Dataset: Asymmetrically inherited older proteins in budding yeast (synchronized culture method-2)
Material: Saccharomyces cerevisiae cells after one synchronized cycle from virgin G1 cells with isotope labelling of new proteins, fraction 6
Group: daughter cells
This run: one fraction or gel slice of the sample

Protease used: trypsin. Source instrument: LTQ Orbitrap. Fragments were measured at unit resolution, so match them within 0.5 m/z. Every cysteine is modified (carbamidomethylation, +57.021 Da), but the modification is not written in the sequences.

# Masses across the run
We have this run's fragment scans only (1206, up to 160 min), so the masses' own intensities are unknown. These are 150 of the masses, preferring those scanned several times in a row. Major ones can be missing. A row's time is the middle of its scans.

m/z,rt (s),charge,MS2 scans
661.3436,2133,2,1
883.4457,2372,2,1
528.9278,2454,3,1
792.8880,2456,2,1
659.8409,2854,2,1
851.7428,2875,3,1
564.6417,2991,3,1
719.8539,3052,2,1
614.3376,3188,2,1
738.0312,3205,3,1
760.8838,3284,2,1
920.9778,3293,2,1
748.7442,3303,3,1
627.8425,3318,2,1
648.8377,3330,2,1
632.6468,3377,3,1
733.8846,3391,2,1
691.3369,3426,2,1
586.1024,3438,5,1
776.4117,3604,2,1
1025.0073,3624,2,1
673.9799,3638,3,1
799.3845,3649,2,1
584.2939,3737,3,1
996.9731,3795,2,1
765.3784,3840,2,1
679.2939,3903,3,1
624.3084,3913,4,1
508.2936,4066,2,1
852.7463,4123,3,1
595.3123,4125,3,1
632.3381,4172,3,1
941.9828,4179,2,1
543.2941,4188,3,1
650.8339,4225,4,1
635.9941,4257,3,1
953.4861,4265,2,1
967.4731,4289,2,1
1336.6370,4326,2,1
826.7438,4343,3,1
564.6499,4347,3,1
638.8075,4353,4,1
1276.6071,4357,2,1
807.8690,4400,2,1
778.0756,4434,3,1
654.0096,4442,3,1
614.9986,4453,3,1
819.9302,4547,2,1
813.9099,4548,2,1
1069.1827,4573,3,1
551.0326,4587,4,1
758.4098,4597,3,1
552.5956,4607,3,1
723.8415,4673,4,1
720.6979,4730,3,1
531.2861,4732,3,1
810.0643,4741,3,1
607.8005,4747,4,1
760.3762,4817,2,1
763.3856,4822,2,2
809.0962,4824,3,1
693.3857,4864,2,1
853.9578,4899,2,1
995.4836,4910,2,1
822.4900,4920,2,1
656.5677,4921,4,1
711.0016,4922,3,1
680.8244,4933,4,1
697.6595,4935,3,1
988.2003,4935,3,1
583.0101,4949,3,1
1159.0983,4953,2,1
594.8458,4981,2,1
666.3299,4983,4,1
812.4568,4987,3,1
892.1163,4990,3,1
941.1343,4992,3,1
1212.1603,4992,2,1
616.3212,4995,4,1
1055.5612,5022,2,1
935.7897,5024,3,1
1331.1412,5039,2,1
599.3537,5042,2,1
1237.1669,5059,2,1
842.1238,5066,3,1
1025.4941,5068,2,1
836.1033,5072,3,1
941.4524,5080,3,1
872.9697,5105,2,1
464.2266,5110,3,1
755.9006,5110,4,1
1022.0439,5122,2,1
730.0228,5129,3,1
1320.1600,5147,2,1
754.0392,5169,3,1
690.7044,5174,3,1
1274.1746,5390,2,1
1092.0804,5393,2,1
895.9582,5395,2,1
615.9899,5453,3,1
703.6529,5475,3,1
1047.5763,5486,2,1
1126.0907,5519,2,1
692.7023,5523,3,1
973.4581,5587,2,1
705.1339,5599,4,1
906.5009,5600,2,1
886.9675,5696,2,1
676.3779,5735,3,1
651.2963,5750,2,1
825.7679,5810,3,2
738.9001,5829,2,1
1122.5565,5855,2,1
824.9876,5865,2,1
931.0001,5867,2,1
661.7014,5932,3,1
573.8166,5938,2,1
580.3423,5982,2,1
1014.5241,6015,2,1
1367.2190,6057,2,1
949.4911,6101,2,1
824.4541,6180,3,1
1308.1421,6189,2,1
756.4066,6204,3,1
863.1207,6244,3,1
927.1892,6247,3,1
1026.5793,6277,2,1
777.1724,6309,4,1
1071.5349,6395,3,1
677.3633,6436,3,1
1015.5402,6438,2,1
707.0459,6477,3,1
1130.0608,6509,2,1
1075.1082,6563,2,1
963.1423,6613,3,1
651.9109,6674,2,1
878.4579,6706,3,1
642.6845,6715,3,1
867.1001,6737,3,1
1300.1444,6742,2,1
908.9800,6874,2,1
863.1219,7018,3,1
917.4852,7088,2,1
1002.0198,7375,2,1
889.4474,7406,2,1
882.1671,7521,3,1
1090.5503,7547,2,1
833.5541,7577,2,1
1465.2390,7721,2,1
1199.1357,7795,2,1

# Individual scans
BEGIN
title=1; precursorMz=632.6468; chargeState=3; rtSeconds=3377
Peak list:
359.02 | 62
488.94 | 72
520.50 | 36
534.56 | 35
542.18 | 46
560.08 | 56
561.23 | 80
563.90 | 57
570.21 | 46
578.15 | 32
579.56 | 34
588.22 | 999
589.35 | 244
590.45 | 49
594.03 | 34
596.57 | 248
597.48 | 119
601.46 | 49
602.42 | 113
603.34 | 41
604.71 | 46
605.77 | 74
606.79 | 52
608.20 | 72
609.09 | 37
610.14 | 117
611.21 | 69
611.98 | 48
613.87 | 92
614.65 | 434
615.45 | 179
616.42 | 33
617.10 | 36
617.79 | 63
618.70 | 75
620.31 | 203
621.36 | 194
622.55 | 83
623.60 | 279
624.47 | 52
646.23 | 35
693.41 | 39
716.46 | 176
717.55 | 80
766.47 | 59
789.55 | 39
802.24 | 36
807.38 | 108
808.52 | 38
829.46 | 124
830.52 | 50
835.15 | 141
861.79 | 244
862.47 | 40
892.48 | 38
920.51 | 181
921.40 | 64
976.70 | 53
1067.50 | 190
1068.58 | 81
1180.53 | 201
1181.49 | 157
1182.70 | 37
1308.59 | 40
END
Potential peptides: {"YRDEENIFIKPSNDR": "secure, 99%"}
From: Actin-related protein 2/3 complex subunit 2 (ARC35, P53731)
Marked peaks:
588.22 → y(5)
716.46 → y(6)
829.46 → y(7)
976.70 → y(8)
488.94 → y(8)++
602.42 → y(10)++
693.41 → b(5)
807.38 → b(6)
920.51 → b(7)
1067.50 → b(8)
534.56 → b(8)++
1180.53 → b(9)
1308.59 → b(10)
861.79 → b(14)++
570.21 → y(5)-H2O
589.35 → y(5) isotope
717.55 → y(6) isotope
808.52 → b(6) isotope
830.52 → y(7) isotope
921.40 → b(7) isotope
1068.58 → b(8) isotope
1181.49 → b(9) isotope

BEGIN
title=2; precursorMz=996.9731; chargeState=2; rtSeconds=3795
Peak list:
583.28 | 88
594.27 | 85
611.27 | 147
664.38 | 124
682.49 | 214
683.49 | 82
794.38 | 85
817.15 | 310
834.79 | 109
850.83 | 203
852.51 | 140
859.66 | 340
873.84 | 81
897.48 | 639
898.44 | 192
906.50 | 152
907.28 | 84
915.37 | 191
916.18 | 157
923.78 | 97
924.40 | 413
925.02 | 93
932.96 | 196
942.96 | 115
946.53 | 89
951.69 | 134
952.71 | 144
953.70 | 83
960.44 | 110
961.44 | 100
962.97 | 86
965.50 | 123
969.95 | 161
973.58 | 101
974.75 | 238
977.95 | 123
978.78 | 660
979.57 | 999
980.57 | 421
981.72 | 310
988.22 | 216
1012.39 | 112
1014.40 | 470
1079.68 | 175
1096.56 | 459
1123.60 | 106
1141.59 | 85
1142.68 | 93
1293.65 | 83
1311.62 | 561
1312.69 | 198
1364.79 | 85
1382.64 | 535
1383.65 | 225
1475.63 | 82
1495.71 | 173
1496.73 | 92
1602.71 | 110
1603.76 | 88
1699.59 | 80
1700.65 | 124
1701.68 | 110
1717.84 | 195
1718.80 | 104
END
Potential peptides: {"CSIHLAGLEDSQYKDEK": "secure, 99%"}
From: Protein arginine N-methyltransferase 1 (HMT1, P38074)
Marked peaks:
897.48 → y(7)
1012.39 → y(8)
1141.59 → y(9)
1311.62 → y(11)
1382.64 → y(12)
1495.71 → y(13)
817.15 → y(14)++
611.27 → b(5)
852.51 → b(8)
1096.56 → b(10)
1602.71 → b(14)
1717.84 → b(15)
859.66 → b(15)++
583.28 → a(5) or b(11)-H2O++
664.38 → b(6)-H2O or y(5)-H2O
682.49 → y(5) or b(6)
1293.65 → b(12)-H2O or y(11)-H2O
988.22 → parent-H2O++
898.44 → y(7) isotope
1312.69 → y(11) isotope
1383.65 → y(12) isotope
1496.73 → y(13) isotope
1603.76 → b(14) isotope
1718.80 → b(15) isotope

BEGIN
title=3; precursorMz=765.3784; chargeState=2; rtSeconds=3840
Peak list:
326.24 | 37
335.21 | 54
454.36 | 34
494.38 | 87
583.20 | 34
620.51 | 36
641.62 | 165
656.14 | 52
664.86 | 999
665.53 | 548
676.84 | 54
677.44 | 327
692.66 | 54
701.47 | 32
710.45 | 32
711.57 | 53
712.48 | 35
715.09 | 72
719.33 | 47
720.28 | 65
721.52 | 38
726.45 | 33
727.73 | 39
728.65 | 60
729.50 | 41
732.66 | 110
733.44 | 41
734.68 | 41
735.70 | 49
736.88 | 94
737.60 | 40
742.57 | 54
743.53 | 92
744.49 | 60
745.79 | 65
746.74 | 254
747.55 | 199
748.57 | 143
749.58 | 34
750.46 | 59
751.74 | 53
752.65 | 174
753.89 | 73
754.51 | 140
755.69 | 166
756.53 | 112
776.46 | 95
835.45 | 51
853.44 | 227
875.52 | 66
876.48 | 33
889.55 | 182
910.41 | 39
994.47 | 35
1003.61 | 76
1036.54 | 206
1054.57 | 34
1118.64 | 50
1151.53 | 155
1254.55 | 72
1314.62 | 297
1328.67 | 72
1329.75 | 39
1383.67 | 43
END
Potential peptides: {"SKYDFIVGNTEEK": "secure, 99%"}
From: Outer spore wall assembly protein SHE10 (SHE10, P53075)
Marked peaks:
620.51 → y(5)
677.44 → y(6)
776.46 → y(7)
889.55 → y(8)
1036.54 → y(9)
1151.53 → y(10)
1314.62 → y(11)
494.38 → b(4)
641.62 → b(5)
754.51 → b(6)
853.44 → b(7)
910.41 → b(8)
1254.55 → b(11)
1383.67 → b(12)
835.45 → b(7)-H2O
726.45 → a(6)

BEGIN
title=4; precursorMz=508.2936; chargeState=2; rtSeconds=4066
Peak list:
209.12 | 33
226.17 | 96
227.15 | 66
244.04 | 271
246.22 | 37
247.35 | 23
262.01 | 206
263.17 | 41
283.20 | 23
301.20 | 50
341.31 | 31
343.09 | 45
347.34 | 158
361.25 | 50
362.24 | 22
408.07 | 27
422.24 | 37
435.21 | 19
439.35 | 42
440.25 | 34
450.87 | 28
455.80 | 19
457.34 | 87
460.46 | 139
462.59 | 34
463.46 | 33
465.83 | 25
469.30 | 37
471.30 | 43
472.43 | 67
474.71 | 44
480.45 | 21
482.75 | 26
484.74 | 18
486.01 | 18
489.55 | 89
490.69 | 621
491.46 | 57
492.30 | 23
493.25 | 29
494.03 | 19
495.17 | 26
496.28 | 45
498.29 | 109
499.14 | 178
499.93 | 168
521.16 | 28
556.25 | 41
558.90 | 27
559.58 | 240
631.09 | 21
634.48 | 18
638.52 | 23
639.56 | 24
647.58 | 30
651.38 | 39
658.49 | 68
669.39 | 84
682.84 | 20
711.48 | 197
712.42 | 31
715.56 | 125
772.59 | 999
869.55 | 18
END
Potential peptides: {"DQGGVVISIK": "secure, 99%"}
From: rRNA 2'-O-methyltransferase fibrillarin (NOP1, P15646)
Marked peaks:
347.34 → y(3)
460.46 → y(4)
559.58 → y(5)
658.49 → y(6)
715.56 → y(7)
772.59 → y(8)
450.87 → y(9)++
244.04 → b(2)
301.20 → b(3)
457.34 → b(5)
669.39 → b(7)
869.55 → b(9)
226.17 → b(2)-H2O
283.20 → b(3)-H2O
439.35 → b(5)-H2O
651.38 → b(7)-H2O
499.14 → parent-H2O++

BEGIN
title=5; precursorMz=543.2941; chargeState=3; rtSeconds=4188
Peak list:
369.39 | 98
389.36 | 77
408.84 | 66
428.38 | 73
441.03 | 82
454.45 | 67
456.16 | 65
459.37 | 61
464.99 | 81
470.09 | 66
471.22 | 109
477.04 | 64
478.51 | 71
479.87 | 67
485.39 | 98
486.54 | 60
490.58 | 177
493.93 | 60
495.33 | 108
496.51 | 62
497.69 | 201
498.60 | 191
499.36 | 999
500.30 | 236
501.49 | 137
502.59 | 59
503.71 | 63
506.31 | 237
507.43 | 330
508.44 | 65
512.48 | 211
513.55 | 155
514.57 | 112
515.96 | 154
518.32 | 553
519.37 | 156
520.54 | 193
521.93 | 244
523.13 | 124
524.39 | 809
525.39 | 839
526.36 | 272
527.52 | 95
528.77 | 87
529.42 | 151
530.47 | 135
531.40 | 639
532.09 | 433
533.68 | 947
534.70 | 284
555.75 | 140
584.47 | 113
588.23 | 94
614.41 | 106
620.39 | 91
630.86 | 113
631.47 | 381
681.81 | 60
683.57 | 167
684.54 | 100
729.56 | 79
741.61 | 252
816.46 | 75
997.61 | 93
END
Potential peptides: {"KVNELVENALEQNK": "secure, 99%"}
From: Protein KRI1 (KRI1, P42846)
Marked peaks:
389.36 → y(3)
518.32 → y(4)
631.47 → y(5)
816.46 → y(7)
408.84 → y(7)++
471.22 → b(4)
584.47 → b(5)
683.57 → b(6)
997.61 → b(9)
499.36 → b(9)++
620.39 → b(11)++
614.41 → y(5)-NH3
490.58 → b(9)-H2O++
741.61 → b(13)++ or y(13)-H2O++
519.37 → y(4) isotope

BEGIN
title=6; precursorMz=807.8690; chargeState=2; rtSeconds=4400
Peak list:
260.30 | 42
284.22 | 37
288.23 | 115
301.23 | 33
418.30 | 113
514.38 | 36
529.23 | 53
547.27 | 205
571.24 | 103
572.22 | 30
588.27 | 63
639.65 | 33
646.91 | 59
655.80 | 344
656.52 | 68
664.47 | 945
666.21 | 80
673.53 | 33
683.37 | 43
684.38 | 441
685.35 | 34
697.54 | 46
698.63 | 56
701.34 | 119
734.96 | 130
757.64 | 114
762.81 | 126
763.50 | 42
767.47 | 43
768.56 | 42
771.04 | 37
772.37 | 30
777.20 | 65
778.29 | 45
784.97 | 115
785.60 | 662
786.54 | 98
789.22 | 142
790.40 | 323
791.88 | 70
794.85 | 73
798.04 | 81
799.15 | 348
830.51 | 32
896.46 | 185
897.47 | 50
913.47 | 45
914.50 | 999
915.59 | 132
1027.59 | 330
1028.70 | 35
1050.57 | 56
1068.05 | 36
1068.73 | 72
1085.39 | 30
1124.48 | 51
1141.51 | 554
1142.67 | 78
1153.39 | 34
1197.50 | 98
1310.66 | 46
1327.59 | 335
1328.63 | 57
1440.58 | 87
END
Potential peptides: {"TWWNIETHENER": "secure, 99%"}
From: Dolichyl-phosphate-mannose--protein mannosyltransferase 2 (PMT2, P31382) (or a close relative)
Marked peaks:
418.30 → y(3)
547.27 → y(4)
684.38 → y(5)
785.60 → y(6)
914.50 → y(7)
1027.59 → y(8)
514.38 → y(8)++
1141.51 → y(9)
1327.59 → y(10)
664.47 → y(10)++
757.64 → y(11)++
288.23 → b(2)
588.27 → b(4)
701.34 → b(5)
830.51 → b(6)
1197.50 → b(9)
1440.58 → b(11)
529.23 → y(4)-H2O
666.21 → y(5)-H2O
767.47 → y(6)-H2O
896.46 → y(7)-H2O
1124.48 → y(9)-NH3
1310.66 → y(10)-NH3
683.37 → b(5)-H2O
913.47 → b(7)-H2O
1050.57 → b(8)-H2O
260.30 → a(2)
673.53 → a(5)
571.24 → b(4)-NH3 or y(9)++
799.15 → parent-H2O++
685.35 → y(5) isotope
786.54 → y(6) isotope
915.59 → y(7) isotope
1028.70 → y(8) isotope
1142.67 → y(9) isotope
1328.63 → y(10) isotope

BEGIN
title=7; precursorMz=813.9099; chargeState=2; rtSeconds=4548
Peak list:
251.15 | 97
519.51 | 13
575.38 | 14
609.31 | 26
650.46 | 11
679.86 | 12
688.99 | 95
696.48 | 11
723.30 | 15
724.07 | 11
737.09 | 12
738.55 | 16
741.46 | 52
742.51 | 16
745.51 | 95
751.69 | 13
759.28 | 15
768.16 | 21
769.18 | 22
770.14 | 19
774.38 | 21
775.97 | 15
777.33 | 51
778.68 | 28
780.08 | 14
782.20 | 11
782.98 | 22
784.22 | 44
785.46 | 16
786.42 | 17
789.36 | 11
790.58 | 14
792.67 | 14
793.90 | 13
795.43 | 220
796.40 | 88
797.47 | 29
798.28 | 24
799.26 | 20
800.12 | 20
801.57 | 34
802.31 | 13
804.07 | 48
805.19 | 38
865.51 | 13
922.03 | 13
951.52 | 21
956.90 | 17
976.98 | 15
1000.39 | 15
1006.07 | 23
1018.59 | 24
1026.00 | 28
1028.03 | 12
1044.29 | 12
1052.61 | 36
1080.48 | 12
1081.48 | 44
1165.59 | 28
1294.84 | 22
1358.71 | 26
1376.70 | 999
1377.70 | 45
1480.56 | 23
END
Potential peptides: {"HLPNLTNVEFEGEK": "secure, 99%"}
From: Multisite-specific tRNA:(cytosine-C(5))-methyltransferase (NCL1, P38205)
Marked peaks:
609.31 → y(5)
951.52 → y(8)
1052.61 → y(9)
1376.70 → y(12)
688.99 → y(12)++
745.51 → y(13)++
251.15 → b(2)
1018.59 → b(9)
1294.84 → b(11)
1358.71 → y(12)-H2O
1377.70 → y(12) isotope

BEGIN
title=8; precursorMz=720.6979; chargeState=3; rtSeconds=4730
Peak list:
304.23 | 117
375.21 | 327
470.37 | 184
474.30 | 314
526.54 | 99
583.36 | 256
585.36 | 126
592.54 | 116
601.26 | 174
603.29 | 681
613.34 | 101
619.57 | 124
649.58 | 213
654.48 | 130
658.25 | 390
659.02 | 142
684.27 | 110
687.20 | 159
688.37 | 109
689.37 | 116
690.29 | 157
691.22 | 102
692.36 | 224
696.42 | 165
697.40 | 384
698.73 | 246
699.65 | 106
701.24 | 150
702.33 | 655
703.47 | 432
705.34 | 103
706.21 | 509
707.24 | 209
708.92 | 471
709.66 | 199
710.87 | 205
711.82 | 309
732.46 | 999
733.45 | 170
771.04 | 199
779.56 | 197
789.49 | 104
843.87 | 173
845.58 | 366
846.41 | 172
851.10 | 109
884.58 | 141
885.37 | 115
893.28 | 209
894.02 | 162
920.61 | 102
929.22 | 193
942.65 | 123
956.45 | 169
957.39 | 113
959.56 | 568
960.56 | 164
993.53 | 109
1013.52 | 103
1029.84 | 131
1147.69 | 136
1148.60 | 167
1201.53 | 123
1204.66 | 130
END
Potential peptides: {"KPMIIASSQGGMNIEEVAER": "secure, 99%"}
From: Succinate--CoA ligase [ADP-forming] subunit beta, mitochondrial (LSC2, P53312)
Marked peaks:
304.23 → y(2)
375.21 → y(3)
474.30 → y(4)
603.29 → y(5)
732.46 → y(6)
845.58 → y(7)
959.56 → y(8)
1147.69 → y(10)
1204.66 → y(11)
789.49 → y(15)++
470.37 → b(4)
583.36 → b(5)
654.48 → b(6)
956.45 → b(9)
1013.52 → b(10)
1201.53 → b(12)
601.26 → b(12)++
658.25 → b(13)++
779.56 → b(15)++
843.87 → b(16)++
929.22 → b(18)++
993.53 → b(19)++
585.36 → y(5)-H2O
592.54 → b(12)-H2O++
649.58 → b(13)-H2O++
706.21 → b(14)-H2O++
733.45 → y(6) isotope
846.41 → y(7) isotope
957.39 → b(9) isotope
960.56 → y(8) isotope

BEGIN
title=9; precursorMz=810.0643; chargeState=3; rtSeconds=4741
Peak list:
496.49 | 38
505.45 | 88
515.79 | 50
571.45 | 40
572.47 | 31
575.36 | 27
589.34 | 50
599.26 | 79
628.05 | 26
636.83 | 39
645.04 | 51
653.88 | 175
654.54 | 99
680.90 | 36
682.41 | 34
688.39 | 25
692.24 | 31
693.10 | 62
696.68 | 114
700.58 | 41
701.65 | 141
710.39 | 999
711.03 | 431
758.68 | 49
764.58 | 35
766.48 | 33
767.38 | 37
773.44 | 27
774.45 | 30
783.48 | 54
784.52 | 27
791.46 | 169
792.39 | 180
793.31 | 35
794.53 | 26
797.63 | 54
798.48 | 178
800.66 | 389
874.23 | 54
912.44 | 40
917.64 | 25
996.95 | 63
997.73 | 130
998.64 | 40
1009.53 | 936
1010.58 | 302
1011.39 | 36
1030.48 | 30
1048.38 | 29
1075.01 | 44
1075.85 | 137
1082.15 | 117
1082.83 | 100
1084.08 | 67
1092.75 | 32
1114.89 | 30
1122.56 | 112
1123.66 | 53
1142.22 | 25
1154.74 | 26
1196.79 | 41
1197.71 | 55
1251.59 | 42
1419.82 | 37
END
Potential peptides: {"HQHGDKVDIFEIPETGEYSVK": "secure, 99%"}
From: Fatty acid synthase subunit alpha (FAS2, P19097)
Marked peaks:
682.41 → y(6)
783.48 → y(7)
912.44 → y(8)
1009.53 → y(9)
505.45 → y(9)++
1122.56 → y(10)
1251.59 → y(11)
1082.15 → y(19)++
575.36 → b(5)
917.64 → b(8)
1030.48 → b(9)
589.34 → b(10)++
653.88 → b(11)++
1419.82 → b(12)
710.39 → b(12)++
701.65 → b(12)-H2O++
784.52 → y(7) isotope
1010.58 → y(9) isotope
1123.66 → y(10) isotope

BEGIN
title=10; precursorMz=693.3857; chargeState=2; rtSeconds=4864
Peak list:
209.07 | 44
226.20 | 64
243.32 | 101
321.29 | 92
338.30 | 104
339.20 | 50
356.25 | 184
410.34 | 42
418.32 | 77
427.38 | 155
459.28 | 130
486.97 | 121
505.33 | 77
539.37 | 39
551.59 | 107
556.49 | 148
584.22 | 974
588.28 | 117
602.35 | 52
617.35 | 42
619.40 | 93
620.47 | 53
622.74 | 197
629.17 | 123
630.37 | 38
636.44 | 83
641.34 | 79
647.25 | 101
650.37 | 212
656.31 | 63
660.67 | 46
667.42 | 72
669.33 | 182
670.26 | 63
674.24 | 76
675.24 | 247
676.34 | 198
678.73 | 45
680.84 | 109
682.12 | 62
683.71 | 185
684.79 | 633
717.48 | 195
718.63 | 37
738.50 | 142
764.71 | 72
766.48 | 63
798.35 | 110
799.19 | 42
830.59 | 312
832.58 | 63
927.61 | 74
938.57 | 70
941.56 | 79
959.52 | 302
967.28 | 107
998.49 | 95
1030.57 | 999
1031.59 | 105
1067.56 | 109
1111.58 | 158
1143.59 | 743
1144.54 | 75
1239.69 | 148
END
Potential peptides: {"NKLAELEEALQK": "secure, 99%"}
From: Keratin, type II cytoskeletal 5 (KRT5, P13647, Homo sapiens) (or a close relative), a common contaminant
Marked peaks:
459.28 → y(4)
588.28 → y(5)
717.48 → y(6)
830.59 → y(7)
959.52 → y(8)
1030.57 → y(9)
1143.59 → y(10)
636.44 → y(11)++
243.32 → b(2)
356.25 → b(3)
427.38 → b(4)
669.33 → b(6)
798.35 → b(7)
927.61 → b(8)
998.49 → b(9)
1111.58 → b(10)
1239.69 → b(11)
941.56 → y(8)-H2O
226.20 → b(2)-NH3
338.30 → b(3)-H2O
410.34 → b(4)-NH3
539.37 → b(5)-NH3
641.34 → a(6)
556.49 → b(5) or b(10)++
684.79 → parent-H2O++
670.26 → b(6) isotope
718.63 → y(6) isotope
799.19 → b(7) isotope
1031.59 → y(9) isotope
1144.54 → y(10) isotope

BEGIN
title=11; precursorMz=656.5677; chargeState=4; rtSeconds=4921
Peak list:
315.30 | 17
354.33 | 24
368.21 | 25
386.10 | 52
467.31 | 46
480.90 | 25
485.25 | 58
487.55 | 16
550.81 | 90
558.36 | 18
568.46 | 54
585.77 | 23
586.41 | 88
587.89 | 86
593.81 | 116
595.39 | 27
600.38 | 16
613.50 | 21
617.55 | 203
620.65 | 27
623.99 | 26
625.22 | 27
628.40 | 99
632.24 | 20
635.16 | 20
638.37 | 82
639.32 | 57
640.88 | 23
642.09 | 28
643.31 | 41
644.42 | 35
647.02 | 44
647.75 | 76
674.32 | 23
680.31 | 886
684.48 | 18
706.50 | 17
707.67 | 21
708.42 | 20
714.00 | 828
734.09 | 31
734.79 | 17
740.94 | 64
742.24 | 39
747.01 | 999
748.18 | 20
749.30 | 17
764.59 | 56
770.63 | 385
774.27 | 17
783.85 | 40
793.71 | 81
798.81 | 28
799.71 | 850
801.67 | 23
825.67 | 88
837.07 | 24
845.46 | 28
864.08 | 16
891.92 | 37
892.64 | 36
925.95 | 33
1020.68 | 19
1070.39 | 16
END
Potential peptides: {"GGISAVTGMAEPEYGKDYIHSVADR": "secure, 99%"}
From: Ceramide-binding protein SVF1 (SVF1, Q05515)
Marked peaks:
825.67 → y(14)++
550.81 → y(14)+++
593.81 → y(15)+++
617.55 → y(16)+++
680.31 → y(18)+++
714.00 → y(19)+++
747.01 → y(20)+++
770.63 → y(21)+++
799.71 → y(22)+++
386.10 → b(5)
485.25 → b(6)
586.41 → b(7)
643.31 → b(8)
845.46 → b(10)
368.21 → b(5)-H2O
467.31 → b(6)-H2O
625.22 → b(8)-H2O
793.71 → y(22)-H2O+++ or y(22)-NH3+++

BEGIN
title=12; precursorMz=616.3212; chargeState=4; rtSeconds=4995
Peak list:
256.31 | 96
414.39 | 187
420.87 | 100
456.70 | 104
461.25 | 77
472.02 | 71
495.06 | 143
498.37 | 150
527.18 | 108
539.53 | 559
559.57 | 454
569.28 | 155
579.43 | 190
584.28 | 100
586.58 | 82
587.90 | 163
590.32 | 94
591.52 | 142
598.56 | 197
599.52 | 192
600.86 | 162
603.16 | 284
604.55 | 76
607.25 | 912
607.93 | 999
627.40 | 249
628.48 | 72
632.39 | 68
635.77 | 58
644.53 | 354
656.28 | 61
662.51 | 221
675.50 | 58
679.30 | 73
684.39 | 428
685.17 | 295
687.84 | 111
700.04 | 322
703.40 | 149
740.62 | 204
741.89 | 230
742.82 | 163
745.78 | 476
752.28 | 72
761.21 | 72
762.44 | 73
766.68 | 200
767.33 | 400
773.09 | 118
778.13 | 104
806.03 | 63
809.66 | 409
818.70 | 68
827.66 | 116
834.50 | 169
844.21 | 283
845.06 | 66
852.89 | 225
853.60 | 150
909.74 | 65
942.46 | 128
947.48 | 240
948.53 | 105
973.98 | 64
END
Potential peptides: {"EVHLELMKDPISQDSLETIHK": "secure, 99%"}
From: Carnitine O-acetyltransferase, mitochondrial (CAT2, P32796)
Marked peaks:
498.37 → y(4)
627.40 → y(5)
740.62 → y(6)
827.66 → y(7)
414.39 → y(7)++
942.46 → y(8)
472.02 → y(8)++
579.43 → y(10)++
684.39 → y(12)++
741.89 → y(13)++
806.03 → y(14)++
700.04 → y(18)+++
745.78 → y(19)+++
761.21 → b(13)++
818.70 → b(14)++
675.50 → y(12)-H2O++
461.25 → b(4)-H2O
590.32 → b(5)-H2O
703.40 → b(6)-H2O
834.50 → b(7)-H2O
587.90 → b(10)-H2O++
644.53 → b(11)-H2O++
909.74 → b(16)-H2O++
628.48 → y(5) isotope

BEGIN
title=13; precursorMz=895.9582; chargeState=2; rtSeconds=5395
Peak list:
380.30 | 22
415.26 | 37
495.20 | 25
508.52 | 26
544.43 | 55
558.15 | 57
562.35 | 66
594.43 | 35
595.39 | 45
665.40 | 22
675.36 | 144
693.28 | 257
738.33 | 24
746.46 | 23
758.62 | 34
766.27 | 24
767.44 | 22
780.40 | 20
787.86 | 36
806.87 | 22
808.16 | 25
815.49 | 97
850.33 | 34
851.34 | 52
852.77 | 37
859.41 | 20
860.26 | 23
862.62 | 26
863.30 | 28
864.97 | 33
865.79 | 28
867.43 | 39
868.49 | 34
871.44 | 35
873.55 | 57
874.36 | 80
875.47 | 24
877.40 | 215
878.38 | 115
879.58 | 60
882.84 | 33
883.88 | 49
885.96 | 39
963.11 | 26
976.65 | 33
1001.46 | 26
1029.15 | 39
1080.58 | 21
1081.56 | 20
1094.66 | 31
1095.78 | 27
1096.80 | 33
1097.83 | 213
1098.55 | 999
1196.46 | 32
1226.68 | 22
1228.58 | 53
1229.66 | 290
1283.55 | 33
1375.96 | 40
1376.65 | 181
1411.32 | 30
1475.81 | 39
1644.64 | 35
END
Potential peptides: {"TDVVFMPVSGYSGANLK(+6)": "secure, 99%"}
From: Eukaryotic peptide chain release factor GTP-binding subunit (SUP35, P05453)
Marked peaks:
380.30 → y(3)
595.39 → y(6)
815.49 → y(8)
1098.55 → y(11)
1229.66 → y(12)
1376.65 → y(13)
1475.81 → y(14)
415.26 → b(4)
562.35 → b(5)
693.28 → b(6)
976.65 → b(9)
1196.46 → b(11)
1283.55 → b(12)
1080.58 → y(11)-H2O
544.43 → b(5)-H2O
675.36 → b(6)-H2O
871.44 → b(8)-H2O
665.40 → a(6)

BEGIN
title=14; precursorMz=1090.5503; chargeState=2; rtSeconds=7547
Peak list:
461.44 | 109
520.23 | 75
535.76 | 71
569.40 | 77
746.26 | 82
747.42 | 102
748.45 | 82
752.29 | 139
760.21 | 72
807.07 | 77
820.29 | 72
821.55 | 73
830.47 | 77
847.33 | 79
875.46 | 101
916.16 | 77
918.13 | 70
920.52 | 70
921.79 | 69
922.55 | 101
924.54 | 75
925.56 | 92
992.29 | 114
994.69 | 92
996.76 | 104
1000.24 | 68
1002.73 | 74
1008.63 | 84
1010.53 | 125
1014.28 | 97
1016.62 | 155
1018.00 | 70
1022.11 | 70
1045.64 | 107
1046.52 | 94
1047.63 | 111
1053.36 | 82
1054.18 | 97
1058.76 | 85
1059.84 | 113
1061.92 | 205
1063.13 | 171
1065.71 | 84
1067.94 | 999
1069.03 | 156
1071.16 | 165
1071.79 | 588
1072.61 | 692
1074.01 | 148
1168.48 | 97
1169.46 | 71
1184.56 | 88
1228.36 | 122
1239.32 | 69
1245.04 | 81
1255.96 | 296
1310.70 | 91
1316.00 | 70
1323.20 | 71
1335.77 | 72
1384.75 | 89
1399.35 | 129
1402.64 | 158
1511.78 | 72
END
Potential peptides: {"STVETFISSMTATADVLAMAK(+6)": "favoured, 70%", "another sequence or form": "outside chance, 30%"}
From: Cytochrome b-c1 complex subunit Rieske, mitochondrial (RIP1, P08067), if the peptide is right
Marked peaks:
925.56 → y(9)
1402.64 → y(14)
1184.56 → b(11)
1384.75 → y(14)-H2O
847.33 → b(8)-H2O
924.54 → a(9)
996.76 → y(10) or y(19)++

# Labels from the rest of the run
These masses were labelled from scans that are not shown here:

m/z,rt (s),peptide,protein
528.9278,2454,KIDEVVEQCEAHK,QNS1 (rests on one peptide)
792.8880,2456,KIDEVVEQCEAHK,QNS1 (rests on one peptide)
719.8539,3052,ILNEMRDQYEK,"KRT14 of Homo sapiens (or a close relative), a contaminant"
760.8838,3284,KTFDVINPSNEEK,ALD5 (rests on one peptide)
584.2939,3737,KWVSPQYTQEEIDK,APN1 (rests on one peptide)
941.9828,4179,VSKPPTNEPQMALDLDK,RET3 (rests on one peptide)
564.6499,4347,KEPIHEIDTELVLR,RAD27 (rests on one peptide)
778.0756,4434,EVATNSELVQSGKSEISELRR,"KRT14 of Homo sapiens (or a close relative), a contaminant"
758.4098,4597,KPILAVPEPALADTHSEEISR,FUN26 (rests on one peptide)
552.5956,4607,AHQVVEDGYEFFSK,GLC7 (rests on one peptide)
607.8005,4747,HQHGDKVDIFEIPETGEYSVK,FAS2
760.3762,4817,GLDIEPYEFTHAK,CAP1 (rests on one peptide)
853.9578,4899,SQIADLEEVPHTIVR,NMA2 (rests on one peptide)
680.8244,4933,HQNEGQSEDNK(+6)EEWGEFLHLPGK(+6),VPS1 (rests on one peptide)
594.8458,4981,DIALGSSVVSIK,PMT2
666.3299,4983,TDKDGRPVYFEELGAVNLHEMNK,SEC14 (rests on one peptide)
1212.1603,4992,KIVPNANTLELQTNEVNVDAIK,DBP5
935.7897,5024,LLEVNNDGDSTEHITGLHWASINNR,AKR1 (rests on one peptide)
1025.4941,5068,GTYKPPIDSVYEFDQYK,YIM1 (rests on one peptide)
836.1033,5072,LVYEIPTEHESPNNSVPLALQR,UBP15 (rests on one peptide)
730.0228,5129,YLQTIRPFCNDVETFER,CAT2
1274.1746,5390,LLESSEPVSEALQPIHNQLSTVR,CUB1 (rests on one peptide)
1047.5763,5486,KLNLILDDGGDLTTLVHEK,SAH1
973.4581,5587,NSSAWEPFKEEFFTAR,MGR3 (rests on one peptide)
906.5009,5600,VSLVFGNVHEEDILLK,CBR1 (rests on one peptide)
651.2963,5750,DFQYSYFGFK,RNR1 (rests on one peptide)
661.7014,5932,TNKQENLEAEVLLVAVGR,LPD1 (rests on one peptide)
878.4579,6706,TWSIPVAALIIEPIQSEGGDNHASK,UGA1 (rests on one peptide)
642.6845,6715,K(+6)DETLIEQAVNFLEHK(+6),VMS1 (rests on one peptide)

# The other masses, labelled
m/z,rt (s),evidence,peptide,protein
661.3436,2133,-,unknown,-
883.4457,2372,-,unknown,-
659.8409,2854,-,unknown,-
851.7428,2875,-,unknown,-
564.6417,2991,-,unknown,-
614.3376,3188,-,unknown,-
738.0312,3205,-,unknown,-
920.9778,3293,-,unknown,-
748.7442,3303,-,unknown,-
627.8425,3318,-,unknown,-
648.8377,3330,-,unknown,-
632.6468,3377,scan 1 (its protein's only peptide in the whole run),YRDEENIFIKPSNDR,ARC35 (rests on one peptide)
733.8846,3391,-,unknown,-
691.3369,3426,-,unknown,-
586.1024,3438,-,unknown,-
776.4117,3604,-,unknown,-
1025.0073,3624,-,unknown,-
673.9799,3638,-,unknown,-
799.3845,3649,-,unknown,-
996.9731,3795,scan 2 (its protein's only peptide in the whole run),CSIHLAGLEDSQYKDEK,HMT1 (rests on one peptide)
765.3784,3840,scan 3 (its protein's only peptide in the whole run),SKYDFIVGNTEEK,SHE10 (rests on one peptide)
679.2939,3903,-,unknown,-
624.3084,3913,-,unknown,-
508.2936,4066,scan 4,DQGGVVISIK,NOP1
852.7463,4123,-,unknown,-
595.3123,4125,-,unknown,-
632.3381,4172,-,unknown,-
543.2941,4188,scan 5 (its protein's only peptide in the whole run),KVNELVENALEQNK,KRI1 (rests on one peptide)
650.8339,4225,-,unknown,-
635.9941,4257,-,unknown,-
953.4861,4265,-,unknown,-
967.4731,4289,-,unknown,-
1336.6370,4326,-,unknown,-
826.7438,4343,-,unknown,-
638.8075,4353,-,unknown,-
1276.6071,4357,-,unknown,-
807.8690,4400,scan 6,TWWNIETHENER,PMT2 (or a close relative)
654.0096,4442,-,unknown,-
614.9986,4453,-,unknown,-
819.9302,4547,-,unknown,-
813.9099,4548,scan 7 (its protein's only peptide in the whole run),HLPNLTNVEFEGEK,NCL1 (rests on one peptide)
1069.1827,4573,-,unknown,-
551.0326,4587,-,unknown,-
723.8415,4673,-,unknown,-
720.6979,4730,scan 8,KPMIIASSQGGMNIEEVAER,LSC2
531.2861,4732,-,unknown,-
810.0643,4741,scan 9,HQHGDKVDIFEIPETGEYSVK,FAS2
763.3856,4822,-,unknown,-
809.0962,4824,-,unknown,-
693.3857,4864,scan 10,NKLAELEEALQK,"KRT5 of Homo sapiens (or a close relative), a contaminant"
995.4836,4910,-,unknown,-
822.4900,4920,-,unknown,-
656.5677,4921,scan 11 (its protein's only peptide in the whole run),GGISAVTGMAEPEYGKDYIHSVADR,SVF1 (rests on one peptide)
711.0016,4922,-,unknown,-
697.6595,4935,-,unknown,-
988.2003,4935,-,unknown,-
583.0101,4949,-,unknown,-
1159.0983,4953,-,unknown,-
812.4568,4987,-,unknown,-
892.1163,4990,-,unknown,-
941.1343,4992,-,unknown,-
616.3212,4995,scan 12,EVHLELMKDPISQDSLETIHK,CAT2
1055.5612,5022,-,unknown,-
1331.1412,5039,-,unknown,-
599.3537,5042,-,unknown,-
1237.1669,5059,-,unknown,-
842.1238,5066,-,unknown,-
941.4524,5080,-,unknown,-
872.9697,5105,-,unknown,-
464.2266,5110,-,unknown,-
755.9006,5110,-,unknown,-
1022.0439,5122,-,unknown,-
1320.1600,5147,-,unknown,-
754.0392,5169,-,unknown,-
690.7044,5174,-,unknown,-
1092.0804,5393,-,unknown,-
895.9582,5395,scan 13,TDVVFMPVSGYSGANLK(+6),SUP35
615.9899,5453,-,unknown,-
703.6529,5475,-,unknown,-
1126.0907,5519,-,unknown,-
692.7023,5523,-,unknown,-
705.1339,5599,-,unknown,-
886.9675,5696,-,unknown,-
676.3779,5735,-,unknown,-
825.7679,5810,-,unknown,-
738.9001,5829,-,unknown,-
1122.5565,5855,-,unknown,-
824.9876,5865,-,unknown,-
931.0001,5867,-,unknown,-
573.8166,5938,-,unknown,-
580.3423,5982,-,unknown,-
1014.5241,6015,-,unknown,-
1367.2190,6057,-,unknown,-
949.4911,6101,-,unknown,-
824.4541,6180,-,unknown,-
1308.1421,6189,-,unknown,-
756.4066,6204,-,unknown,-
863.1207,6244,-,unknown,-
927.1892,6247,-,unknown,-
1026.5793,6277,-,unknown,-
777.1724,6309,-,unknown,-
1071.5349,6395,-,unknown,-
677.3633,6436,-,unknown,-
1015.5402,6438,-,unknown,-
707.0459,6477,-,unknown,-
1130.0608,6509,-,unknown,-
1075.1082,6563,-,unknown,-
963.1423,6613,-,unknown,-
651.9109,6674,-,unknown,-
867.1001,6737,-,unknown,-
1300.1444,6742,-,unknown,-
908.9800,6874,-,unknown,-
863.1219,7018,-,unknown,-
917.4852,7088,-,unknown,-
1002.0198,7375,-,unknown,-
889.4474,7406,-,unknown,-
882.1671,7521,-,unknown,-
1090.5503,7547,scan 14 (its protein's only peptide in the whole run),STVETFISSMTATADVLAMAK(+6) (uncertain),"RIP1, if the peptide is right (rests on one peptide)"
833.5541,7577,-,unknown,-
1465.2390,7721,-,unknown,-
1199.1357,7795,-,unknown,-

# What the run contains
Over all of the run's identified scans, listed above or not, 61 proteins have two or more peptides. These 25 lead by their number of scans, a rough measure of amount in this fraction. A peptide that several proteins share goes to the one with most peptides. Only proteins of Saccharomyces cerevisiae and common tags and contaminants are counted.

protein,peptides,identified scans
"Glyceraldehyde-3-phosphate dehydrogenase 3 (TDH3, P00359)",3,61
"Elongation factor 1-alpha (TEF1, P02994)",5,47
"Phosphoglycerate kinase (PGK1, P00560)",2,31
"Keratin, type I cytoskeletal 9 (KRT9, P35527, Homo sapiens), a common contaminant",5,16
"Alcohol dehydrogenase 1 (ADH1, P00330)",3,11
"Elongation factor 3A (YEF3, P16521)",5,10
"Elongation factor 2 (EFT1, P32324)",6,8
"Glyceraldehyde-3-phosphate dehydrogenase 1 (TDH1, P00360)",3,8
"Fatty acid synthase subunit alpha (FAS2, P19097)",4,6
"Small ribosomal subunit protein eS1B (RPS1B, P23248)",4,6
"Pyruvate decarboxylase isozyme 1 (PDC1, P06169)",4,6
"Glucose-6-phosphate 1-epimerase (YMR099C, Q03161)",2,6
"Fimbrin (SAC6, P32599)",3,5
"Hexokinase-1 (HXK1, P04806)",3,5
"Adenosylhomocysteinase (SAH1, P39954)",3,5
"rRNA 2'-O-methyltransferase fibrillarin (NOP1, P15646)",3,5
"Glycine dehydrogenase (decarboxylating), mitochondrial (GCV2, P49095)",4,4
"Small ribosomal subunit protein eS12 (RPS12, P48589)",2,4
"Small ribosomal subunit protein uS8A (RPS22A, P0C0W1) (or a close relative)",2,4
"Triosephosphate isomerase (TPI1, P00942)",2,4
"Carnitine O-acetyltransferase, mitochondrial (CAT2, P32796)",2,4
"Magnesium-activated aldehyde dehydrogenase, cytosolic (ALD6, P54115)",2,4
"S-adenosylmethionine decarboxylase proenzyme (SPE2, P21182)",2,4
"Pre-mRNA-splicing factor ATP-dependent RNA helicase PRP43 (PRP43, P53131)",2,4
"Enolase 1 (ENO1, P00924)",3,3